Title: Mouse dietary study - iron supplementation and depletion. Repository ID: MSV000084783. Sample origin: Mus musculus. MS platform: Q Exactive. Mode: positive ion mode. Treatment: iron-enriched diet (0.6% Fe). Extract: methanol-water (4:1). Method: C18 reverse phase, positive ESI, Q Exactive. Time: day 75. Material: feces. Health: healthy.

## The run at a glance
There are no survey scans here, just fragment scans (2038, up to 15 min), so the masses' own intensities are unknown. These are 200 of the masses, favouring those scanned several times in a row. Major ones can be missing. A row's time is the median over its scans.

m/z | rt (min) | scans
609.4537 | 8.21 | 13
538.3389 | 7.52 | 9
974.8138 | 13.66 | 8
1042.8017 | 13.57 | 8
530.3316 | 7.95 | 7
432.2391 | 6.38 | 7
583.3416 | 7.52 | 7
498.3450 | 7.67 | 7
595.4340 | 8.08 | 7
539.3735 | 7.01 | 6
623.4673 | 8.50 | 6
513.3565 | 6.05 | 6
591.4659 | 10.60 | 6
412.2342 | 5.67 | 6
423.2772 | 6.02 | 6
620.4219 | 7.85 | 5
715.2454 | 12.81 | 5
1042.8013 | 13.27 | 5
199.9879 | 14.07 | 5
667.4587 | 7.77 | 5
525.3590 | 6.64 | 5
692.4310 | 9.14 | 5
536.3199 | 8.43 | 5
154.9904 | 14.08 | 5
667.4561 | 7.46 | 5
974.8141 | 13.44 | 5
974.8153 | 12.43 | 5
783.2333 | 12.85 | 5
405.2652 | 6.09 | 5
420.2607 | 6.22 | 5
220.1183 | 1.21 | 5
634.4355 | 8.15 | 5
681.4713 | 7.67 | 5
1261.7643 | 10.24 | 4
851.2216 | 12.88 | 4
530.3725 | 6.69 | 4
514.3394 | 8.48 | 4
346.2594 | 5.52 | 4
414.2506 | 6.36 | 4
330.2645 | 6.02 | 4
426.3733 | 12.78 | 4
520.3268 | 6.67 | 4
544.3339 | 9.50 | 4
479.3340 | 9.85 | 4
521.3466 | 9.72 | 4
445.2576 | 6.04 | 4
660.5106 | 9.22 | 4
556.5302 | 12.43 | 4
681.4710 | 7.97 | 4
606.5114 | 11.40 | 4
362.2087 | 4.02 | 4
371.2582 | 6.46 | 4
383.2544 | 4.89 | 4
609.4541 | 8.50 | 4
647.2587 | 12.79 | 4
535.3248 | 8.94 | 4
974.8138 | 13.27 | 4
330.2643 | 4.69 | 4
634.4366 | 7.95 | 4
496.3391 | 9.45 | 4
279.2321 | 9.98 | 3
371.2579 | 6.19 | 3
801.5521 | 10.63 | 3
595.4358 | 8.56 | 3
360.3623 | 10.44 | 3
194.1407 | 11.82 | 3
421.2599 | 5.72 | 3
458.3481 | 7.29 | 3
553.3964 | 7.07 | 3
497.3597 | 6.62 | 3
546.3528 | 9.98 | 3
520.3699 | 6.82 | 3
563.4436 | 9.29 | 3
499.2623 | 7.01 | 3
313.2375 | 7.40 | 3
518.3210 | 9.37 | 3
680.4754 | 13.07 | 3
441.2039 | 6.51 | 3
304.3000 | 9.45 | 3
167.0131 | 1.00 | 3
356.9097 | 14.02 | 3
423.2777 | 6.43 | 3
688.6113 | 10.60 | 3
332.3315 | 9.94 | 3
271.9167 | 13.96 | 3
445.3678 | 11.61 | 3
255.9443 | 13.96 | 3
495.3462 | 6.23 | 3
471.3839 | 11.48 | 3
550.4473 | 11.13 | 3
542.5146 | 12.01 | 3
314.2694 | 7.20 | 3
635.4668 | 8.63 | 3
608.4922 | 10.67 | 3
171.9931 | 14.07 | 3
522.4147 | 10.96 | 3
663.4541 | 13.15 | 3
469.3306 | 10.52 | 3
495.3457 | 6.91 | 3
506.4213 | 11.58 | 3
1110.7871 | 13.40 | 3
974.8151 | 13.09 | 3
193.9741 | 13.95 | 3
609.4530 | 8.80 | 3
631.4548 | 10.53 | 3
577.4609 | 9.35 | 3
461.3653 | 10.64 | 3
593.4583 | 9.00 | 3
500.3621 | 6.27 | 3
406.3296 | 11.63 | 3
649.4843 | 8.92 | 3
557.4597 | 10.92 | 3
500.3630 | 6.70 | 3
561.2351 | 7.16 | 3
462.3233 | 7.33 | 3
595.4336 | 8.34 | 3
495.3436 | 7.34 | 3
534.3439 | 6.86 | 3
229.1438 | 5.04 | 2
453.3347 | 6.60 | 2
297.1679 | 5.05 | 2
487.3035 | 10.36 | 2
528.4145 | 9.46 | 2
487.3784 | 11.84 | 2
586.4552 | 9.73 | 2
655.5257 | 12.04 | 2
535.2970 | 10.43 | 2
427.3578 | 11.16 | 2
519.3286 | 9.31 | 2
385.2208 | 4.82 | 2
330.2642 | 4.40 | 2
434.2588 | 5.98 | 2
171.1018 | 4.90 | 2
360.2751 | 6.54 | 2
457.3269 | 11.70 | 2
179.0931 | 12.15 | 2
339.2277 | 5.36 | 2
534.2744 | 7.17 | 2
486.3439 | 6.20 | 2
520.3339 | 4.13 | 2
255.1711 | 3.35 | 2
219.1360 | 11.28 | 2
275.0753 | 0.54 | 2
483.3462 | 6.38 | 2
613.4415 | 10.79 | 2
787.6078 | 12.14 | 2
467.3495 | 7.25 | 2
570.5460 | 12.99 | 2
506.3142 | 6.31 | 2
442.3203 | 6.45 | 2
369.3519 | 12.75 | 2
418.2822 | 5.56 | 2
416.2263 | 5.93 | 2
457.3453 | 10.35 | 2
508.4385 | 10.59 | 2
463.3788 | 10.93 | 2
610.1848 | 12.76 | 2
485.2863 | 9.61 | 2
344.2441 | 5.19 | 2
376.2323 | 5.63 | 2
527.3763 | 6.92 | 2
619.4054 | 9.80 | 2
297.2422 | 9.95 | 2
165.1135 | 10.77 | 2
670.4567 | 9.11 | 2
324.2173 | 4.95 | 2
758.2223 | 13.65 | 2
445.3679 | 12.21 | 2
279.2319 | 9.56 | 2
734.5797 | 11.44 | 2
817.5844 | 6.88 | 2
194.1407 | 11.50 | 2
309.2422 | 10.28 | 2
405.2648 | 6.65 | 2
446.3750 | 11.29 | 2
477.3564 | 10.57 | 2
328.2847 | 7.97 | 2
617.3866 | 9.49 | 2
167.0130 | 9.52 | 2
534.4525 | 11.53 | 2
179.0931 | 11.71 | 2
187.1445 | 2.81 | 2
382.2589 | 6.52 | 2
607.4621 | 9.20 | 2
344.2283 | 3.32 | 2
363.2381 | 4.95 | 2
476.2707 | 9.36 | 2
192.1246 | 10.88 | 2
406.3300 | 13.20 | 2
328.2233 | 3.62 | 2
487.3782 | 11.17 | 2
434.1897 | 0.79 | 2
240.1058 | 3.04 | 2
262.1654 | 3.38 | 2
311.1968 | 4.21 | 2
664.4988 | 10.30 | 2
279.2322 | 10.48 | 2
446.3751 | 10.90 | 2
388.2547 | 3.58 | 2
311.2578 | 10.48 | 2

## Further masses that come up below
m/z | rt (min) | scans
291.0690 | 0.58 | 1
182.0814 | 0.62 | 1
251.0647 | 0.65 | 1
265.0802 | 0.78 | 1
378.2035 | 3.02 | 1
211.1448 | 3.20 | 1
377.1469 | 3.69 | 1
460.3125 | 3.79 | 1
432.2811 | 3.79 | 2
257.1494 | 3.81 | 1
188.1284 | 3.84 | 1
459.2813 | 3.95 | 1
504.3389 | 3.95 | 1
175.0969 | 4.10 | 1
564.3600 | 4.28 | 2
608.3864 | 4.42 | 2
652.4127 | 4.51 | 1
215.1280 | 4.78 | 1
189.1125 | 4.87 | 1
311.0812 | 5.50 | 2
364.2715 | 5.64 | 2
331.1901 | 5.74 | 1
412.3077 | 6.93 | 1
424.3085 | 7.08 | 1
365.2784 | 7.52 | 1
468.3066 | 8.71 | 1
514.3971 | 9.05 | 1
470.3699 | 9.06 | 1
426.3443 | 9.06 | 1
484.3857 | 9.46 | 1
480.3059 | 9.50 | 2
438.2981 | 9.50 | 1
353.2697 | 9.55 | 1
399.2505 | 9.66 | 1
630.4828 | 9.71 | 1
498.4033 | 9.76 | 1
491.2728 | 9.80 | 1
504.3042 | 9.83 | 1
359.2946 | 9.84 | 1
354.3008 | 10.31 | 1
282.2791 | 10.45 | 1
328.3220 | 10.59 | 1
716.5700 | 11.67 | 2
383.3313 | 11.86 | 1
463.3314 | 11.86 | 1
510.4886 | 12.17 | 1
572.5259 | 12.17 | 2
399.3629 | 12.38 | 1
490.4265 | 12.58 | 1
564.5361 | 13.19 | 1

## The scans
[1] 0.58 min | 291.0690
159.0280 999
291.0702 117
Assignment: Mass differences fit C5H8O4 to 159.0280. Likely Inosine, O=c1nc[nH]c2c1ncn2C1OC(CO)C(O)C1O (C10H12N4O5, [M+Na]+). Likely class: Purine nucleosides.
Possible structures for C10H12N4O5 [M+Na]+ (probability):
  Inosine, O=c1nc[nH]c2c1ncn2C1OC(CO)C(O)C1O 78%
  O=C1N=CN=C2C1C=NN2C1OC(CO)C(O)C1O 4%
  not listed 18%

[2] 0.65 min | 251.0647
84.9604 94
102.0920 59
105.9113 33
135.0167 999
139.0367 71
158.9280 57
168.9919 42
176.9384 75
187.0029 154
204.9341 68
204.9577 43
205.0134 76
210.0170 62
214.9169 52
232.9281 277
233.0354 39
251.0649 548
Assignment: [M+Na]+ of C9H12N2O5; best candidate, uncertain: deoxyuridine, O=c1ccn(C2CC(O)C(CO)O2)c(=O)[nH]1. Likely class: Pyrimidine nucleosides.
Possible structures for C9H12N2O5 [M+Na]+ (probability):
  deoxyuridine, O=c1ccn(C2CC(O)C(CO)O2)c(=O)[nH]1 52%
  not listed 48%

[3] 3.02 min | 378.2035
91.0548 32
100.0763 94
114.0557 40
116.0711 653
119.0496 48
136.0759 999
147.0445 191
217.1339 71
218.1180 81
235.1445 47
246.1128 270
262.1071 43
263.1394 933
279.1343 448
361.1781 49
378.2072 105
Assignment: Assigned ions: 279.1343 C14H19N2O4+, 263.1394 C14H19N2O3+, 246.1128 C14H16NO3+, 147.0445 C9H7O2+, 136.0759 C8H10NO+, 116.0711 C5H10NO2+. Tentatively Val-Tyr-Pro, CC(C)C(N)C(=O)NC(Cc1ccc(O)cc1)C(=O)N1CCCC1C(=O)O or a related isomer (C19H27N3O5, [M+H]+). Likely class: Carboxylic acids and derivatives.
Possible structures for C19H27N3O5 [M+H]+ (probability):
  Val-Tyr-Pro, CC(C)C(N)C(=O)NC(Cc1ccc(O)cc1)C(=O)N1CCCC1C(=O)O 13%
  NCCCCC(=O)NC(Cc1ccc(O)cc1)C(=O)N1CCCC1C(=O)O (in silico) 11%
  Tyr-Val-Pro, CC(C)C(NC(=O)C(N)Cc1ccc(O)cc1)C(=O)N1CCCC1C(=O)O 7%
  not listed 69%

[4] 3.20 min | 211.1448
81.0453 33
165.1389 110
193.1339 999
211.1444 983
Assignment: Mass differences fit H2O to 193.1339, CH2O2 to 165.1389. [M+H]+ of C11H18N2O2; best candidate, uncertain: 8-(1H-imidazol-5-yl)octanoic acid, O=C(O)CCCCCCCc1cnc[nH]1.
Possible structures for C11H18N2O2 [M+H]+ (probability):
  8-(1H-imidazol-5-yl)octanoic acid, O=C(O)CCCCCCCc1cnc[nH]1 54%
  not listed 46%

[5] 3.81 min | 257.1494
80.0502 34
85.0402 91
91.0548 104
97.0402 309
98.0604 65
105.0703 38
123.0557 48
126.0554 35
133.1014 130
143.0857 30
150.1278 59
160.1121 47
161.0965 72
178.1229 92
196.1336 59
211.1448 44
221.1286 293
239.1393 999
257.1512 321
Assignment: Mass differences fit H2O to 239.1393, 2 H2O to 221.1286. [M+H]+ of C12H20N2O4; best candidate, uncertain: O=C(O)CCCCCCC1OCC2NC(=O)NC21.
Possible structures for C12H20N2O4 [M+H]+ (probability):
  O=C(O)CCCCCCC1OCC2NC(=O)NC21 56%
  not listed 44%

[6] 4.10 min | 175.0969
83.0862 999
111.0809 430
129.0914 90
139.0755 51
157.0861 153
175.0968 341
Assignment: [M+H]+, C8H14O4, O=C(O)CCCCCCC(=O)O, Suberic acid [level 2]. (Lipids and lipid-like molecules > Fatty Acyls)

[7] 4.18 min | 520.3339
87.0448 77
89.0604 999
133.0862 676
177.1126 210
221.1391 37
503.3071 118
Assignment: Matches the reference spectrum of undecaethylene glycol. Formula C22H46O12, ion [M+NH4]+, structure OCCOCCOCCOCCOCCOCCOCCOCCOCCOCCOCCO. Compound class: Organooxygen compounds.

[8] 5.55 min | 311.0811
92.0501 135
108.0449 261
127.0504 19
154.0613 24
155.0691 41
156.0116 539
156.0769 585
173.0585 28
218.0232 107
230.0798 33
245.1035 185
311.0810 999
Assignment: Sulfadimethoxine, C12H14N4O4S, [M+H]+, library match (level 2). SMILES O=S(=O)(Nc1cc(OC)nc(OC)n1)c1ccc(N)cc1. Class: Benzene and substituted derivatives.

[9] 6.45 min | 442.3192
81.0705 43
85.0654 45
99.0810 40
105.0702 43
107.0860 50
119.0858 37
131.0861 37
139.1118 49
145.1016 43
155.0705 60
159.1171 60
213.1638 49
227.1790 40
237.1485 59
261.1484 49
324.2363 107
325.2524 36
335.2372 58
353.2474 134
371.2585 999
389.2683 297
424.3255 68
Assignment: Tentatively alpha-Phocaecholic acid, CC(CC(O)C(=O)O)C1CCC2C3C(O)CC4CC(O)CCC4(C)C3CC(O)C12C or a related isomer (C24H40O6, [M+NH4]+). Likely class: Steroids and steroid derivatives.
Possible structures for C24H40O6 [M+NH4]+ (probability):
  alpha-Phocaecholic acid, CC(CC(O)C(=O)O)C1CCC2C3C(O)CC4CC(O)CCC4(C)C3CC(O)C12C 30%
  CC(CC(O)C(=O)O)C1CC(O)C2C3C(O)CC4CC(O)CCC4(C)C3CCC12C 11%
  1b,3a,7b-Trihydroxy-5b-cholanoic acid, CC12CCC3C(C(O)CC4CC(O)CC(O)C43C)C1CCC2C(O)CCCC(=O)O 8%
  CC(CCC(=O)O)C1CCC2C3C(O)CC4CC(O)CCC4(CO)C3CC(O)C12C 4%
  CC(CCC(=O)O)C1(O)CCC2C3C(O)CC4CC(O)CCC4(C)C3CC(O)C21C 3%
  not listed 44%

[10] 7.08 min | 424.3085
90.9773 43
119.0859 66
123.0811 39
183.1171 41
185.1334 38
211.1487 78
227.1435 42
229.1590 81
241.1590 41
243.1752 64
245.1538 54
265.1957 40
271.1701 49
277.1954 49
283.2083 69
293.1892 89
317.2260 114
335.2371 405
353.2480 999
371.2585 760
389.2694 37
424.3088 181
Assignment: Peaks explained: 371.2585 C24H35O3+, 353.2480 C24H33O2+, 335.2371 C24H31O+, 229.1590 C16H21O+, 211.1487 C16H19+, 119.0859 C9H11+. [M+NH4]+ of C24H38O5; best candidate, uncertain: 3-alpha-7-beta-12-keto, CC(CCC(=O)O)C1CCC2C3C(O)CC4CC(O)CCC4(C)C3CC(=O)C12C. Likely class: Steroids and steroid derivatives.
Possible structures for C24H38O5 [M+NH4]+ (probability):
  3-alpha-7-beta-12-keto, CC(CCC(=O)O)C1CCC2C3C(O)CC4CC(O)CCC4(C)C3CC(=O)C12C 50%
  CC(CCC(=O)O)C1CCC2C3CC(O)C4CC(O)CCC4(C)C3CC(=O)C12C 4%
  not listed 46%

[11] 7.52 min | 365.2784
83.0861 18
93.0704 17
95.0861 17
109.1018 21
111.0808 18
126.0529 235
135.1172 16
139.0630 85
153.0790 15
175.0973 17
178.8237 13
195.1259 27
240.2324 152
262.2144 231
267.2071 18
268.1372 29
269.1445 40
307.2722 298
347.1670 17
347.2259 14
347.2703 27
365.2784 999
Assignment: [M+Na]+ of C19H38N2O3: Lauramidopropyl betaine, CCCCCCCCCCCC(=O)NCCC[N+](C)(C)CC(=O)[O-], or an isomer much like it. Likely class: Carboxylic acids and derivatives.

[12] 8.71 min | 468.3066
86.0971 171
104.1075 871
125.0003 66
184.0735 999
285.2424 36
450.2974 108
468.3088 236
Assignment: Assigned product ions: 450.2974 C22H45NO6P+, 184.0735 C5H15NO4P+, 125.0003 C2H6O4P+, 104.1075 C5H14NO+, 86.0971 C5H12N+. Fragments are those of a lysophosphatidylcholine. Mass fits LPC 14:0, C22H46NO7P, as [M+H]+.

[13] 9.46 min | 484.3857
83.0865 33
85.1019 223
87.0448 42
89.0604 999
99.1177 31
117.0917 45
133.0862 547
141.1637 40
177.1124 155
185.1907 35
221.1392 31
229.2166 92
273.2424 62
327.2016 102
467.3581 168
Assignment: Tentatively CCCCCCCCCCOCCOCCOCCOCCOCCOCCOCCO or a related isomer (C24H50O8, [M+NH4]+). Likely class: Organooxygen compounds.

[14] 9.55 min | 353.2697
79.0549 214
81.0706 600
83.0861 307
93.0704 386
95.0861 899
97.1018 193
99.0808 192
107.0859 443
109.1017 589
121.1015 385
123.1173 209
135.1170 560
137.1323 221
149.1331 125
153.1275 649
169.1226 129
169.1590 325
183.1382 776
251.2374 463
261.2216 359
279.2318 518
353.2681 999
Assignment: Tentatively the lipid MG 18:2;O (C21H38O5, [M+H-H2O]+).

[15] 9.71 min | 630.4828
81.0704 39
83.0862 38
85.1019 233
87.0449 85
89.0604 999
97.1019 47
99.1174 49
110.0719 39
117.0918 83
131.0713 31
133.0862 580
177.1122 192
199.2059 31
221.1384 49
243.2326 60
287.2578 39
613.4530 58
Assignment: Tentatively CCCCCCCCCCCOCCOCCOCCOCCOCCOCCOCCOCCOCCOCCO or a related isomer (C31H64O11, [M+NH4]+). Likely class: Organooxygen compounds.

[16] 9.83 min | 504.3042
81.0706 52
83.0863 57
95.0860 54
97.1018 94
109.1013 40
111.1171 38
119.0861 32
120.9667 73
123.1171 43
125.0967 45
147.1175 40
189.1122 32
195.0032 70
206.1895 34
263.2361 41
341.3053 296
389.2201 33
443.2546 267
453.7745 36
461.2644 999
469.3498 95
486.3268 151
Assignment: Tentatively the lipid LPE 18:0 (C23H48NO7P, [M+Na]+). A better scan would help confirm this.

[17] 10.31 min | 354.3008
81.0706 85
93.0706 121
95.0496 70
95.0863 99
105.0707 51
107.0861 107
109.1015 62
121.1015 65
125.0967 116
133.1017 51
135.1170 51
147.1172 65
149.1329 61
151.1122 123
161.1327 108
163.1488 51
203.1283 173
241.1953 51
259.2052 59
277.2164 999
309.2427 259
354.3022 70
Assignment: Mass differences fit C2H7N to 309.2427. Tentatively the lipid FA 21:3;O (C21H36O3, [M+NH4]+).

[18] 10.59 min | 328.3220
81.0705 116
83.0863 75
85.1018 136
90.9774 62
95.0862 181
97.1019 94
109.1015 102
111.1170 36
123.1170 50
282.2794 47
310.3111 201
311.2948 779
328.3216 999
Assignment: Mass differences fit H2O to 310.3111. Assigned product ions: 311.2948 C20H39O2+, 310.3111 C20H40NO+. [M+H]+ of C20H41NO2; probably NAE 18:0, CCCCCCCCCCCCCCCCCC(=O)NCCO or a near isomer. Likely class: Organonitrogen compounds.

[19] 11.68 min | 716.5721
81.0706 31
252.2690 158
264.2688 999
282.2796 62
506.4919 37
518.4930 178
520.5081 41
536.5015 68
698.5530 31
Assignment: Likely the lipid HexCer 34:1;O3 (C40H77NO9, [M+H]+).

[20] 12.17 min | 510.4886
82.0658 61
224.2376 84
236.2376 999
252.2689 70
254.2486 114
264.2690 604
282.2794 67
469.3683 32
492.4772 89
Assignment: ceramide; Cer 32:1;O2; C32H63NO3; [M+H]+.

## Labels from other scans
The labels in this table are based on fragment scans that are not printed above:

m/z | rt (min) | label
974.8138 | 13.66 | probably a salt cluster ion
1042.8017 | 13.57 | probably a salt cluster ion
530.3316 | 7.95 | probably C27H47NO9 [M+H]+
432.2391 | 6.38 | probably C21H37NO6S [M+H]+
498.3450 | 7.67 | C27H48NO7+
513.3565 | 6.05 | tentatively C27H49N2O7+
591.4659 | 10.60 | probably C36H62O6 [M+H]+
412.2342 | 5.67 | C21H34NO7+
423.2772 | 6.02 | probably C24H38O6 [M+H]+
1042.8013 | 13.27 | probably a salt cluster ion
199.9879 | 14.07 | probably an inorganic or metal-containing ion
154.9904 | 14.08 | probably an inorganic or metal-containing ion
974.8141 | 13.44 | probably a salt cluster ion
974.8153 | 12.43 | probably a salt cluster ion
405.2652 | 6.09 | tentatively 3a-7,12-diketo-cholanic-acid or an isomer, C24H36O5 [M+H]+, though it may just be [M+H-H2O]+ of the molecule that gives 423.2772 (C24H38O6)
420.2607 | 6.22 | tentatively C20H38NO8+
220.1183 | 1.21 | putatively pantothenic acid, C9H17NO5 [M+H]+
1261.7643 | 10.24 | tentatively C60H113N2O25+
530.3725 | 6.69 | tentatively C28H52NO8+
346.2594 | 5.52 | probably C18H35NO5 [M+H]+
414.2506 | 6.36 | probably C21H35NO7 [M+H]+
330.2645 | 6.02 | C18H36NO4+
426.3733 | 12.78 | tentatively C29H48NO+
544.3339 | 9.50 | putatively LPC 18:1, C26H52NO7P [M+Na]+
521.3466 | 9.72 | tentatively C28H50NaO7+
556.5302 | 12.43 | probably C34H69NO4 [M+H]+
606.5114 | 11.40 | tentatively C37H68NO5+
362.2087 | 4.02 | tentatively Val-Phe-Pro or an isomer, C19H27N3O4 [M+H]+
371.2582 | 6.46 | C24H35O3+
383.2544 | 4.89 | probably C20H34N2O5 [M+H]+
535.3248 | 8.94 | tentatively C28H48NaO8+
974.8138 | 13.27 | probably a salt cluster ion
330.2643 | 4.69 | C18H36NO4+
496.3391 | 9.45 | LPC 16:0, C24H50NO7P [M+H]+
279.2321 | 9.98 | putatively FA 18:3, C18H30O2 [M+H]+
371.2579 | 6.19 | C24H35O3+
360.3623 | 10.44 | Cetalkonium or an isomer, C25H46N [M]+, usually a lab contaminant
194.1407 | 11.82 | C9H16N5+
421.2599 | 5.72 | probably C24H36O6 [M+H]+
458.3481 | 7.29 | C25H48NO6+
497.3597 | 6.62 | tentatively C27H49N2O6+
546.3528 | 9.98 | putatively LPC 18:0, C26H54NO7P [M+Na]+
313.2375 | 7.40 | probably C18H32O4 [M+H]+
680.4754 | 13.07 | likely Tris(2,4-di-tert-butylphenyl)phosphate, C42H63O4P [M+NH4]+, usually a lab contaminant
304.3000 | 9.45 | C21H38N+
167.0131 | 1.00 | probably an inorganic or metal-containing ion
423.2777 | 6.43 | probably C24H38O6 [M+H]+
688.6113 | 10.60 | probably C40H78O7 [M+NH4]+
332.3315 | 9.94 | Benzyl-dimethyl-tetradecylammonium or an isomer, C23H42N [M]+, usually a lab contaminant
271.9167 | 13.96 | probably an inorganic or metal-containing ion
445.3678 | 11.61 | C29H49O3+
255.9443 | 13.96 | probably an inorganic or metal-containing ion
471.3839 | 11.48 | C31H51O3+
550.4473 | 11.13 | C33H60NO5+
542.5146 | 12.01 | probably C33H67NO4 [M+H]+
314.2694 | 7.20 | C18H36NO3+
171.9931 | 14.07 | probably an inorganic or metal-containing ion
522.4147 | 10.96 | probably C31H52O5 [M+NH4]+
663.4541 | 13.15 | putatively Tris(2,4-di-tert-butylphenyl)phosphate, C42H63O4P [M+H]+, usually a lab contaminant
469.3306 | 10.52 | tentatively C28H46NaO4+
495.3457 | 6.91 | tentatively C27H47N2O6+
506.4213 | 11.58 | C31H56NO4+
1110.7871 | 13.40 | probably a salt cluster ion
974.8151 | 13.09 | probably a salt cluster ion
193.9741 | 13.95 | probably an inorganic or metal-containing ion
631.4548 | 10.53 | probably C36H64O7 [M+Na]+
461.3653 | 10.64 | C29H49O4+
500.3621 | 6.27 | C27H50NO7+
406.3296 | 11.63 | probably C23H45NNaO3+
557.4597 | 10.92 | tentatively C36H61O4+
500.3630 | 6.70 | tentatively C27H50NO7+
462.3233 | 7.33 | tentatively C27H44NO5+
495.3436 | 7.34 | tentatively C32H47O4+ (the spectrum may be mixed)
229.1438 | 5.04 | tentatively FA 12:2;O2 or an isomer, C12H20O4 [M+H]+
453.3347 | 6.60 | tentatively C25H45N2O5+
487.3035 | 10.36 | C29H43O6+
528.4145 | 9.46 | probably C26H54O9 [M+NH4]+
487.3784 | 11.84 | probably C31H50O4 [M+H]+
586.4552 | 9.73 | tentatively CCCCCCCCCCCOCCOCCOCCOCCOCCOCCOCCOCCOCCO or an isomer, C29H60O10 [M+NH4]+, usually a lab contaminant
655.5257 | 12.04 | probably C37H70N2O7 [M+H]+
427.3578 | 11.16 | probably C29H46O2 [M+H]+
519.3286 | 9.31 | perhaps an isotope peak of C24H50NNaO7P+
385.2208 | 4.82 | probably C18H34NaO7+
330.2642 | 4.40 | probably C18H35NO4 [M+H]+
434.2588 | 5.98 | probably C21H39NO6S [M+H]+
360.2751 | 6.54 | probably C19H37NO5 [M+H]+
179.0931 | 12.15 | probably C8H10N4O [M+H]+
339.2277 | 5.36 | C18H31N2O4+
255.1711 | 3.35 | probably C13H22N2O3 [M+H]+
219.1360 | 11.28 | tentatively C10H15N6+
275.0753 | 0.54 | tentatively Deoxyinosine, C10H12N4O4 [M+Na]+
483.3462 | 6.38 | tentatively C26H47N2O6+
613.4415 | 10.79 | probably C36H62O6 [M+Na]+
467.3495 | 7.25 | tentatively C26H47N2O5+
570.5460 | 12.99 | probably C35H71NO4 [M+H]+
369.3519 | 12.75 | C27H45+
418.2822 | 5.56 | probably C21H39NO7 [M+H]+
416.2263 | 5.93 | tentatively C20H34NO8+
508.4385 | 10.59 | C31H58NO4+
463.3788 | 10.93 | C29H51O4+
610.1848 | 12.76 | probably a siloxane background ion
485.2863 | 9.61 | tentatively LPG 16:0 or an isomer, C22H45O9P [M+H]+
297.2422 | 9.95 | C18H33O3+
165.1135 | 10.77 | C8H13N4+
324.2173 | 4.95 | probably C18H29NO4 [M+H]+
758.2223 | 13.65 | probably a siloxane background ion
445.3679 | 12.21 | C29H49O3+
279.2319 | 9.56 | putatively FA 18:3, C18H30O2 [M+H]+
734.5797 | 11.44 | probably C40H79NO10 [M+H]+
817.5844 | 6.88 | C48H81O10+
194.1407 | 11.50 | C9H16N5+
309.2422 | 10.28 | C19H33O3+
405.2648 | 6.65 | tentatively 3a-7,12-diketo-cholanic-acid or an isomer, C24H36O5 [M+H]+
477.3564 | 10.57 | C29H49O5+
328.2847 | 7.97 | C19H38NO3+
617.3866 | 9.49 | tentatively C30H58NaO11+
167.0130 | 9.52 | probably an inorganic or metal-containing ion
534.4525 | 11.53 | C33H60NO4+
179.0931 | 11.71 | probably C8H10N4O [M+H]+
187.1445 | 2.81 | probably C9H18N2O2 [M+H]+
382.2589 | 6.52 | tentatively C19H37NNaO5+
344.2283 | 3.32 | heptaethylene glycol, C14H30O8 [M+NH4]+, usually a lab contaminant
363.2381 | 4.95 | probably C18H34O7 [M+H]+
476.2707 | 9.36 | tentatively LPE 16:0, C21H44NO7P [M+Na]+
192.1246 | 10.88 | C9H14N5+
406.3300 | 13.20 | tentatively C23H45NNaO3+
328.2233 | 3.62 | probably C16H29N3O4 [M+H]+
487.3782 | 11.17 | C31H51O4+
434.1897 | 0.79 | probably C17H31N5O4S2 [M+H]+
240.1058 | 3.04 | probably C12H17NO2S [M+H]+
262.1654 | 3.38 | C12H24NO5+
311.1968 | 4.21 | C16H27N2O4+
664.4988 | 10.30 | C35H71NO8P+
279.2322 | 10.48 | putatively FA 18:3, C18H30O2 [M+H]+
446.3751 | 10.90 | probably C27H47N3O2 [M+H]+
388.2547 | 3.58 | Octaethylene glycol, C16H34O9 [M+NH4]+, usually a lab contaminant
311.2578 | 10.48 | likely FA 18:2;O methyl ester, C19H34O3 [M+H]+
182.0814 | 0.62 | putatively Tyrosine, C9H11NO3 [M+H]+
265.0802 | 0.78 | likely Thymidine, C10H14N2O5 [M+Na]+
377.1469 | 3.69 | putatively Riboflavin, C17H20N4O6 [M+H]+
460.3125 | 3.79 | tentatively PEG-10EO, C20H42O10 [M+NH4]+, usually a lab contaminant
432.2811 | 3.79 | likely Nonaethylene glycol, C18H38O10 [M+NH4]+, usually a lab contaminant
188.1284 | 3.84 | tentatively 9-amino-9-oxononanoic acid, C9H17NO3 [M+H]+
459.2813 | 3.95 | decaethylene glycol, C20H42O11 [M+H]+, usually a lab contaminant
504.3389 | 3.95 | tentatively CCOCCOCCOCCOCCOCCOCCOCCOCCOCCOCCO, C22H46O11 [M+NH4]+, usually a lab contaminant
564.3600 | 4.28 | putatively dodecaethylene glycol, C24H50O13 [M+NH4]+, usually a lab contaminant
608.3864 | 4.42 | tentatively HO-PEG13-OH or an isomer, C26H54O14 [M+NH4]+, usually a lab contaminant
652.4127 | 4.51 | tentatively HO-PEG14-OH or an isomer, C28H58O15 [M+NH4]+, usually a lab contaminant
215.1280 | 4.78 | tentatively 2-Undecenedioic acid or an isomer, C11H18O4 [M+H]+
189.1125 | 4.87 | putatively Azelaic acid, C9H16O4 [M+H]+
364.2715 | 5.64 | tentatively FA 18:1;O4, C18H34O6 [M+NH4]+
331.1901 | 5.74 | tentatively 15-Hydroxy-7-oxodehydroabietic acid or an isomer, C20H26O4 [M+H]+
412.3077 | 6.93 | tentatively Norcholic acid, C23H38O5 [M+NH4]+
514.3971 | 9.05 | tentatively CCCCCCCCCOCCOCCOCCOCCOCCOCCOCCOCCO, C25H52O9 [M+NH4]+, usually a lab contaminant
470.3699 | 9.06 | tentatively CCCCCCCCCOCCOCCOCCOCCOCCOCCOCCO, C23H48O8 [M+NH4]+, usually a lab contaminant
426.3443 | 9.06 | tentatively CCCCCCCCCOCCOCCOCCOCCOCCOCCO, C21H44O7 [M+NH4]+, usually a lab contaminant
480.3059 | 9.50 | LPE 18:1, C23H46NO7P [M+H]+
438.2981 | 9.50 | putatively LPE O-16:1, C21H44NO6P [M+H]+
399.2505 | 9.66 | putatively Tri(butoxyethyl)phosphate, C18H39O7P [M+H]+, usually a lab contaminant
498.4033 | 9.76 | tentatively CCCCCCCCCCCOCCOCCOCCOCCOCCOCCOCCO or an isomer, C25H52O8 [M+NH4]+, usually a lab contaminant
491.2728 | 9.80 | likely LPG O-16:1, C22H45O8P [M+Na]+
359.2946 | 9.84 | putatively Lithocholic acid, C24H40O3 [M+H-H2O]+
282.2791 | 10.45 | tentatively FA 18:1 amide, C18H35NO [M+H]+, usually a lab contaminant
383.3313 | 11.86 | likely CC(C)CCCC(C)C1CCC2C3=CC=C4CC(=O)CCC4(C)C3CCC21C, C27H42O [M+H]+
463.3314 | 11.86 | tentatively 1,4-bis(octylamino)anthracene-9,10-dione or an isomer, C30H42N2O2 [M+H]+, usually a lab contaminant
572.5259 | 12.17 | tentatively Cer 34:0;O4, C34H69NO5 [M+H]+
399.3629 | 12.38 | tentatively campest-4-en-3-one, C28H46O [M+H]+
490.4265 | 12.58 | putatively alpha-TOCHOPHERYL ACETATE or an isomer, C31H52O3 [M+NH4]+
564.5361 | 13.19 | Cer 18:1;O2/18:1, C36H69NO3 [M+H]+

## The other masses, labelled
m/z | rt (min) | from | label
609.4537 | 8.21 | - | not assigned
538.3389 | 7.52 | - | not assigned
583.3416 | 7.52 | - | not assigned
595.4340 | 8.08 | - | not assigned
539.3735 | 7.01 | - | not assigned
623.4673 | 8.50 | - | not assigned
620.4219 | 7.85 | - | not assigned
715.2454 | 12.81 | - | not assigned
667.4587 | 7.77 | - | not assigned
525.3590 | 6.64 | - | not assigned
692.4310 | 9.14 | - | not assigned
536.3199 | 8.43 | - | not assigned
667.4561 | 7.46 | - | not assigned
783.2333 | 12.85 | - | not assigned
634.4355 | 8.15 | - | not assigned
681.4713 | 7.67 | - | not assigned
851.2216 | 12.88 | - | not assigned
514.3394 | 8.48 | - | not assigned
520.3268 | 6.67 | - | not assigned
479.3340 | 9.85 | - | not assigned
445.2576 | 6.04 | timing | probably [M+Na]+ of the molecule that gives 423.2772 (C24H38O6)
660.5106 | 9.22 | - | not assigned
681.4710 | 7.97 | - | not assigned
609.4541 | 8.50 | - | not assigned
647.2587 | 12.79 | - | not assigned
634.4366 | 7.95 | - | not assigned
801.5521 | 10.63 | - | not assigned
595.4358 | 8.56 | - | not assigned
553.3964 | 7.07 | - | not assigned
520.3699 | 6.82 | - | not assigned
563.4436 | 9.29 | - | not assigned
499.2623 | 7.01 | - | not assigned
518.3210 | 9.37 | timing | probably [M+Na]+ of the molecule that gives 496.3391 (LPC 16:0)
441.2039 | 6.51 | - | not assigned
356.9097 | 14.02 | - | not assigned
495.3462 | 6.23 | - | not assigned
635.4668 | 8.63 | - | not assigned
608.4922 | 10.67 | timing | probably [M+NH4]+ of the molecule that gives 591.4659 (C36H62O6)
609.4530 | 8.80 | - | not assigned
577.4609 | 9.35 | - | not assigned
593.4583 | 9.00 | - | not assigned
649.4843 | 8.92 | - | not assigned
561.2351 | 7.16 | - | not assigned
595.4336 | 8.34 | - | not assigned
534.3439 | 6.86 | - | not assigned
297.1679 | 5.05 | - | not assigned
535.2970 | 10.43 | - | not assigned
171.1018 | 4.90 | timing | probably [M+H-H2O]+ of the molecule that gives 189.1125 (putatively Azelaic acid)
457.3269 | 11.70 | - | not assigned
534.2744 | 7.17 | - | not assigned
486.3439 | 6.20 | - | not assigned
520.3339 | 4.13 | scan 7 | putatively undecaethylene glycol, C22H46O12 [M+NH4]+, usually a lab contaminant
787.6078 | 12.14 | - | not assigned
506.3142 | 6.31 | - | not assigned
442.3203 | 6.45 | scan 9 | tentatively alpha-Phocaecholic acid or an isomer, C24H40O6 [M+NH4]+
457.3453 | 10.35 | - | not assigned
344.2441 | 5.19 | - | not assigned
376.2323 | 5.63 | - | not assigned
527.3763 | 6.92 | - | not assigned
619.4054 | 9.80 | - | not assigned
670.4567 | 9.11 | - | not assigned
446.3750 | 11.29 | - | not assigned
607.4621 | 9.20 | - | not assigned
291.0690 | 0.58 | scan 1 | likely Inosine, C10H12N4O5 [M+Na]+
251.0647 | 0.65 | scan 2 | tentatively deoxyuridine, C9H12N2O5 [M+Na]+
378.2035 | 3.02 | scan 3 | tentatively Val-Tyr-Pro or an isomer, C19H27N3O5 [M+H]+
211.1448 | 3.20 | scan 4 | tentatively 8-(1H-imidazol-5-yl)octanoic acid, C11H18N2O2 [M+H]+
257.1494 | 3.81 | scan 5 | tentatively O=C(O)CCCCCCC1OCC2NC(=O)NC21, C12H20N2O4 [M+H]+
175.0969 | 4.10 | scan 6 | putatively Suberic acid, C8H14O4 [M+H]+
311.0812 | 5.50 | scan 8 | putatively Sulfadimethoxine, C12H14N4O4S [M+H]+, often an added standard
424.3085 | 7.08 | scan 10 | tentatively 3-alpha-7-beta-12-keto, C24H38O5 [M+NH4]+
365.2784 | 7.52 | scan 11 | Lauramidopropyl betaine or an isomer, C19H38N2O3 [M+Na]+, usually a lab contaminant
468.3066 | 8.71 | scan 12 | LPC 14:0, C22H46NO7P [M+H]+
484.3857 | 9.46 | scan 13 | tentatively CCCCCCCCCCOCCOCCOCCOCCOCCOCCOCCO or an isomer, C24H50O8 [M+NH4]+, usually a lab contaminant
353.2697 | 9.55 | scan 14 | tentatively MG 18:2;O, C21H38O5 [M+H-H2O]+
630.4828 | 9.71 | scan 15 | tentatively CCCCCCCCCCCOCCOCCOCCOCCOCCOCCOCCOCCOCCOCCO or an isomer, C31H64O11 [M+NH4]+, usually a lab contaminant
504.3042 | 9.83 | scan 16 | tentatively LPE 18:0, C23H48NO7P [M+Na]+
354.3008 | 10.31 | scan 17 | tentatively FA 21:3;O, C21H36O3 [M+NH4]+
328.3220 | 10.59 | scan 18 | likely NAE 18:0 or an isomer, C20H41NO2 [M+H]+
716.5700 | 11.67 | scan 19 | likely HexCer 34:1;O3, C40H77NO9 [M+H]+
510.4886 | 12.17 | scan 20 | Cer 32:1;O2, C32H63NO3 [M+H]+

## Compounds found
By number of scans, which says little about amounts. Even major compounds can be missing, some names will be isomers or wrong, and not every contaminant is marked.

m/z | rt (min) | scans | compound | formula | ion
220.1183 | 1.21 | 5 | putatively pantothenic acid | C9H17NO5 | [M+H]+
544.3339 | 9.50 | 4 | putatively LPC 18:1 | C26H52NO7P | [M+Na]+
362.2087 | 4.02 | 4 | tentatively Val-Phe-Pro or an isomer | C19H27N3O4 | [M+H]+
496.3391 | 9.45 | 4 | LPC 16:0 | C24H50NO7P | [M+H]+
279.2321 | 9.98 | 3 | putatively FA 18:3 | C18H30O2 | [M+H]+
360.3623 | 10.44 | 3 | Cetalkonium or an isomer, usually a lab contaminant | C25H46N | [M]+
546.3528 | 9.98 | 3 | putatively LPC 18:0 | C26H54NO7P | [M+Na]+
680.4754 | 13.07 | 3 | likely Tris(2,4-di-tert-butylphenyl)phosphate, usually a lab contaminant | C42H63O4P | [M+NH4]+
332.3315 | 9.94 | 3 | Benzyl-dimethyl-tetradecylammonium or an isomer, usually a lab contaminant | C23H42N | [M]+
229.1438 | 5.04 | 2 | tentatively FA 12:2;O2 or an isomer | C12H20O4 | [M+H]+
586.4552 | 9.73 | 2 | tentatively CCCCCCCCCCCOCCOCCOCCOCCOCCOCCOCCOCCOCCO or an isomer, usually a lab contaminant | C29H60O10 | [M+NH4]+
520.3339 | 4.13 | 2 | putatively undecaethylene glycol, usually a lab contaminant | C22H46O12 | [M+NH4]+
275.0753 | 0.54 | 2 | tentatively Deoxyinosine | C10H12N4O4 | [M+Na]+
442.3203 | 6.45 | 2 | tentatively alpha-Phocaecholic acid or an isomer | C24H40O6 | [M+NH4]+
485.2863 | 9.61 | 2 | tentatively LPG 16:0 or an isomer | C22H45O9P | [M+H]+
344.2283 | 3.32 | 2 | heptaethylene glycol, usually a lab contaminant | C14H30O8 | [M+NH4]+
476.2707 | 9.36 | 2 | tentatively LPE 16:0 | C21H44NO7P | [M+Na]+
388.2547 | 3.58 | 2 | Octaethylene glycol, usually a lab contaminant | C16H34O9 | [M+NH4]+
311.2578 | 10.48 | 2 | likely FA 18:2;O methyl ester | C19H34O3 | [M+H]+
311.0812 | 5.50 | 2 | putatively Sulfadimethoxine, often an added standard | C12H14N4O4S | [M+H]+
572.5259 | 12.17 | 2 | tentatively Cer 34:0;O4 | C34H69NO5 | [M+H]+
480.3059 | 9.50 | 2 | LPE 18:1 | C23H46NO7P | [M+H]+
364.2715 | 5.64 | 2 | tentatively FA 18:1;O4 | C18H34O6 | [M+NH4]+
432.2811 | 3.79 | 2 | likely Nonaethylene glycol, usually a lab contaminant | C18H38O10 | [M+NH4]+
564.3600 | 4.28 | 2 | putatively dodecaethylene glycol, usually a lab contaminant | C24H50O13 | [M+NH4]+
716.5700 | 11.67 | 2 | likely HexCer 34:1;O3 | C40H77NO9 | [M+H]+
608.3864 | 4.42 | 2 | tentatively HO-PEG13-OH or an isomer, usually a lab contaminant | C26H54O14 | [M+NH4]+
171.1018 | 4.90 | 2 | putatively Azelaic acid | C9H16O4 | probably [M+H-H2O]+
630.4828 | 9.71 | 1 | tentatively CCCCCCCCCCCOCCOCCOCCOCCOCCOCCOCCOCCOCCOCCO or an isomer, usually a lab contaminant | C31H64O11 | [M+NH4]+
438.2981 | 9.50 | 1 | putatively LPE O-16:1 | C21H44NO6P | [M+H]+
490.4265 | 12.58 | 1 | putatively alpha-TOCHOPHERYL ACETATE or an isomer | C31H52O3 | [M+NH4]+
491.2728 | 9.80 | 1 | likely LPG O-16:1 | C22H45O8P | [M+Na]+
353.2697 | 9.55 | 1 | tentatively MG 18:2;O | C21H38O5 | [M+H-H2O]+
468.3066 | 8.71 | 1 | LPC 14:0 | C22H46NO7P | [M+H]+
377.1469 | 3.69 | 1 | putatively Riboflavin | C17H20N4O6 | [M+H]+
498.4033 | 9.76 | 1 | tentatively CCCCCCCCCCCOCCOCCOCCOCCOCCOCCOCCO or an isomer, usually a lab contaminant | C25H52O8 | [M+NH4]+
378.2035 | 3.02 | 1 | tentatively Val-Tyr-Pro or an isomer | C19H27N3O5 | [M+H]+
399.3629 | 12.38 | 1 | tentatively campest-4-en-3-one | C28H46O | [M+H]+
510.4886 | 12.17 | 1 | Cer 32:1;O2 | C32H63NO3 | [M+H]+
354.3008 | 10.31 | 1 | tentatively FA 21:3;O | C21H36O3 | [M+NH4]+
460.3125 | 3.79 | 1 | tentatively PEG-10EO, usually a lab contaminant | C20H42O10 | [M+NH4]+
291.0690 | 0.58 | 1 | likely Inosine | C10H12N4O5 | [M+Na]+
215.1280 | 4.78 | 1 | tentatively 2-Undecenedioic acid or an isomer | C11H18O4 | [M+H]+
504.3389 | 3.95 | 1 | tentatively CCOCCOCCOCCOCCOCCOCCOCCOCCOCCOCCO, usually a lab contaminant | C22H46O11 | [M+NH4]+
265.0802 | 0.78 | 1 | likely Thymidine | C10H14N2O5 | [M+Na]+
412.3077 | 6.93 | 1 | tentatively Norcholic acid | C23H38O5 | [M+NH4]+
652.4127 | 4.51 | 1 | tentatively HO-PEG14-OH or an isomer, usually a lab contaminant | C28H58O15 | [M+NH4]+
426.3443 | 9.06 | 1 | tentatively CCCCCCCCCOCCOCCOCCOCCOCCOCCO, usually a lab contaminant | C21H44O7 | [M+NH4]+
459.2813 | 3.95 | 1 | decaethylene glycol, usually a lab contaminant | C20H42O11 | [M+H]+
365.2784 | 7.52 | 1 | Lauramidopropyl betaine or an isomer, usually a lab contaminant | C19H38N2O3 | [M+Na]+
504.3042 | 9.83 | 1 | tentatively LPE 18:0 | C23H48NO7P | [M+Na]+
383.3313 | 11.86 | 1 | likely CC(C)CCCC(C)C1CCC2C3=CC=C4CC(=O)CCC4(C)C3CCC21C | C27H42O | [M+H]+
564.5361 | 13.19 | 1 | Cer 18:1;O2/18:1 | C36H69NO3 | [M+H]+
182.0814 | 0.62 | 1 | putatively Tyrosine | C9H11NO3 | [M+H]+
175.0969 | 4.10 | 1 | putatively Suberic acid | C8H14O4 | [M+H]+
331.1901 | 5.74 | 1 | tentatively 15-Hydroxy-7-oxodehydroabietic acid or an isomer | C20H26O4 | [M+H]+
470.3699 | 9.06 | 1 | tentatively CCCCCCCCCOCCOCCOCCOCCOCCOCCOCCO, usually a lab contaminant | C23H48O8 | [M+NH4]+
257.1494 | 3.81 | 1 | tentatively O=C(O)CCCCCCC1OCC2NC(=O)NC21 | C12H20N2O4 | [M+H]+
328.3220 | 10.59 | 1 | likely NAE 18:0 or an isomer | C20H41NO2 | [M+H]+
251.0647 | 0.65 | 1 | tentatively deoxyuridine | C9H12N2O5 | [M+Na]+
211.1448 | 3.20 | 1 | tentatively 8-(1H-imidazol-5-yl)octanoic acid | C11H18N2O2 | [M+H]+
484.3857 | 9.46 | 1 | tentatively CCCCCCCCCCOCCOCCOCCOCCOCCOCCOCCO or an isomer, usually a lab contaminant | C24H50O8 | [M+NH4]+
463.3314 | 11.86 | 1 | tentatively 1,4-bis(octylamino)anthracene-9,10-dione or an isomer, usually a lab contaminant | C30H42N2O2 | [M+H]+
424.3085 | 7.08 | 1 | tentatively 3-alpha-7-beta-12-keto | C24H38O5 | [M+NH4]+
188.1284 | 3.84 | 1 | tentatively 9-amino-9-oxononanoic acid | C9H17NO3 | [M+H]+
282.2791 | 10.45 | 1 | tentatively FA 18:1 amide, usually a lab contaminant | C18H35NO | [M+H]+
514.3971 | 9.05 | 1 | tentatively CCCCCCCCCOCCOCCOCCOCCOCCOCCOCCOCCO, usually a lab contaminant | C25H52O9 | [M+NH4]+
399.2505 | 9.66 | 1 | putatively Tri(butoxyethyl)phosphate, usually a lab contaminant | C18H39O7P | [M+H]+
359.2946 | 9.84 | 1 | putatively Lithocholic acid | C24H40O3 | [M+H-H2O]+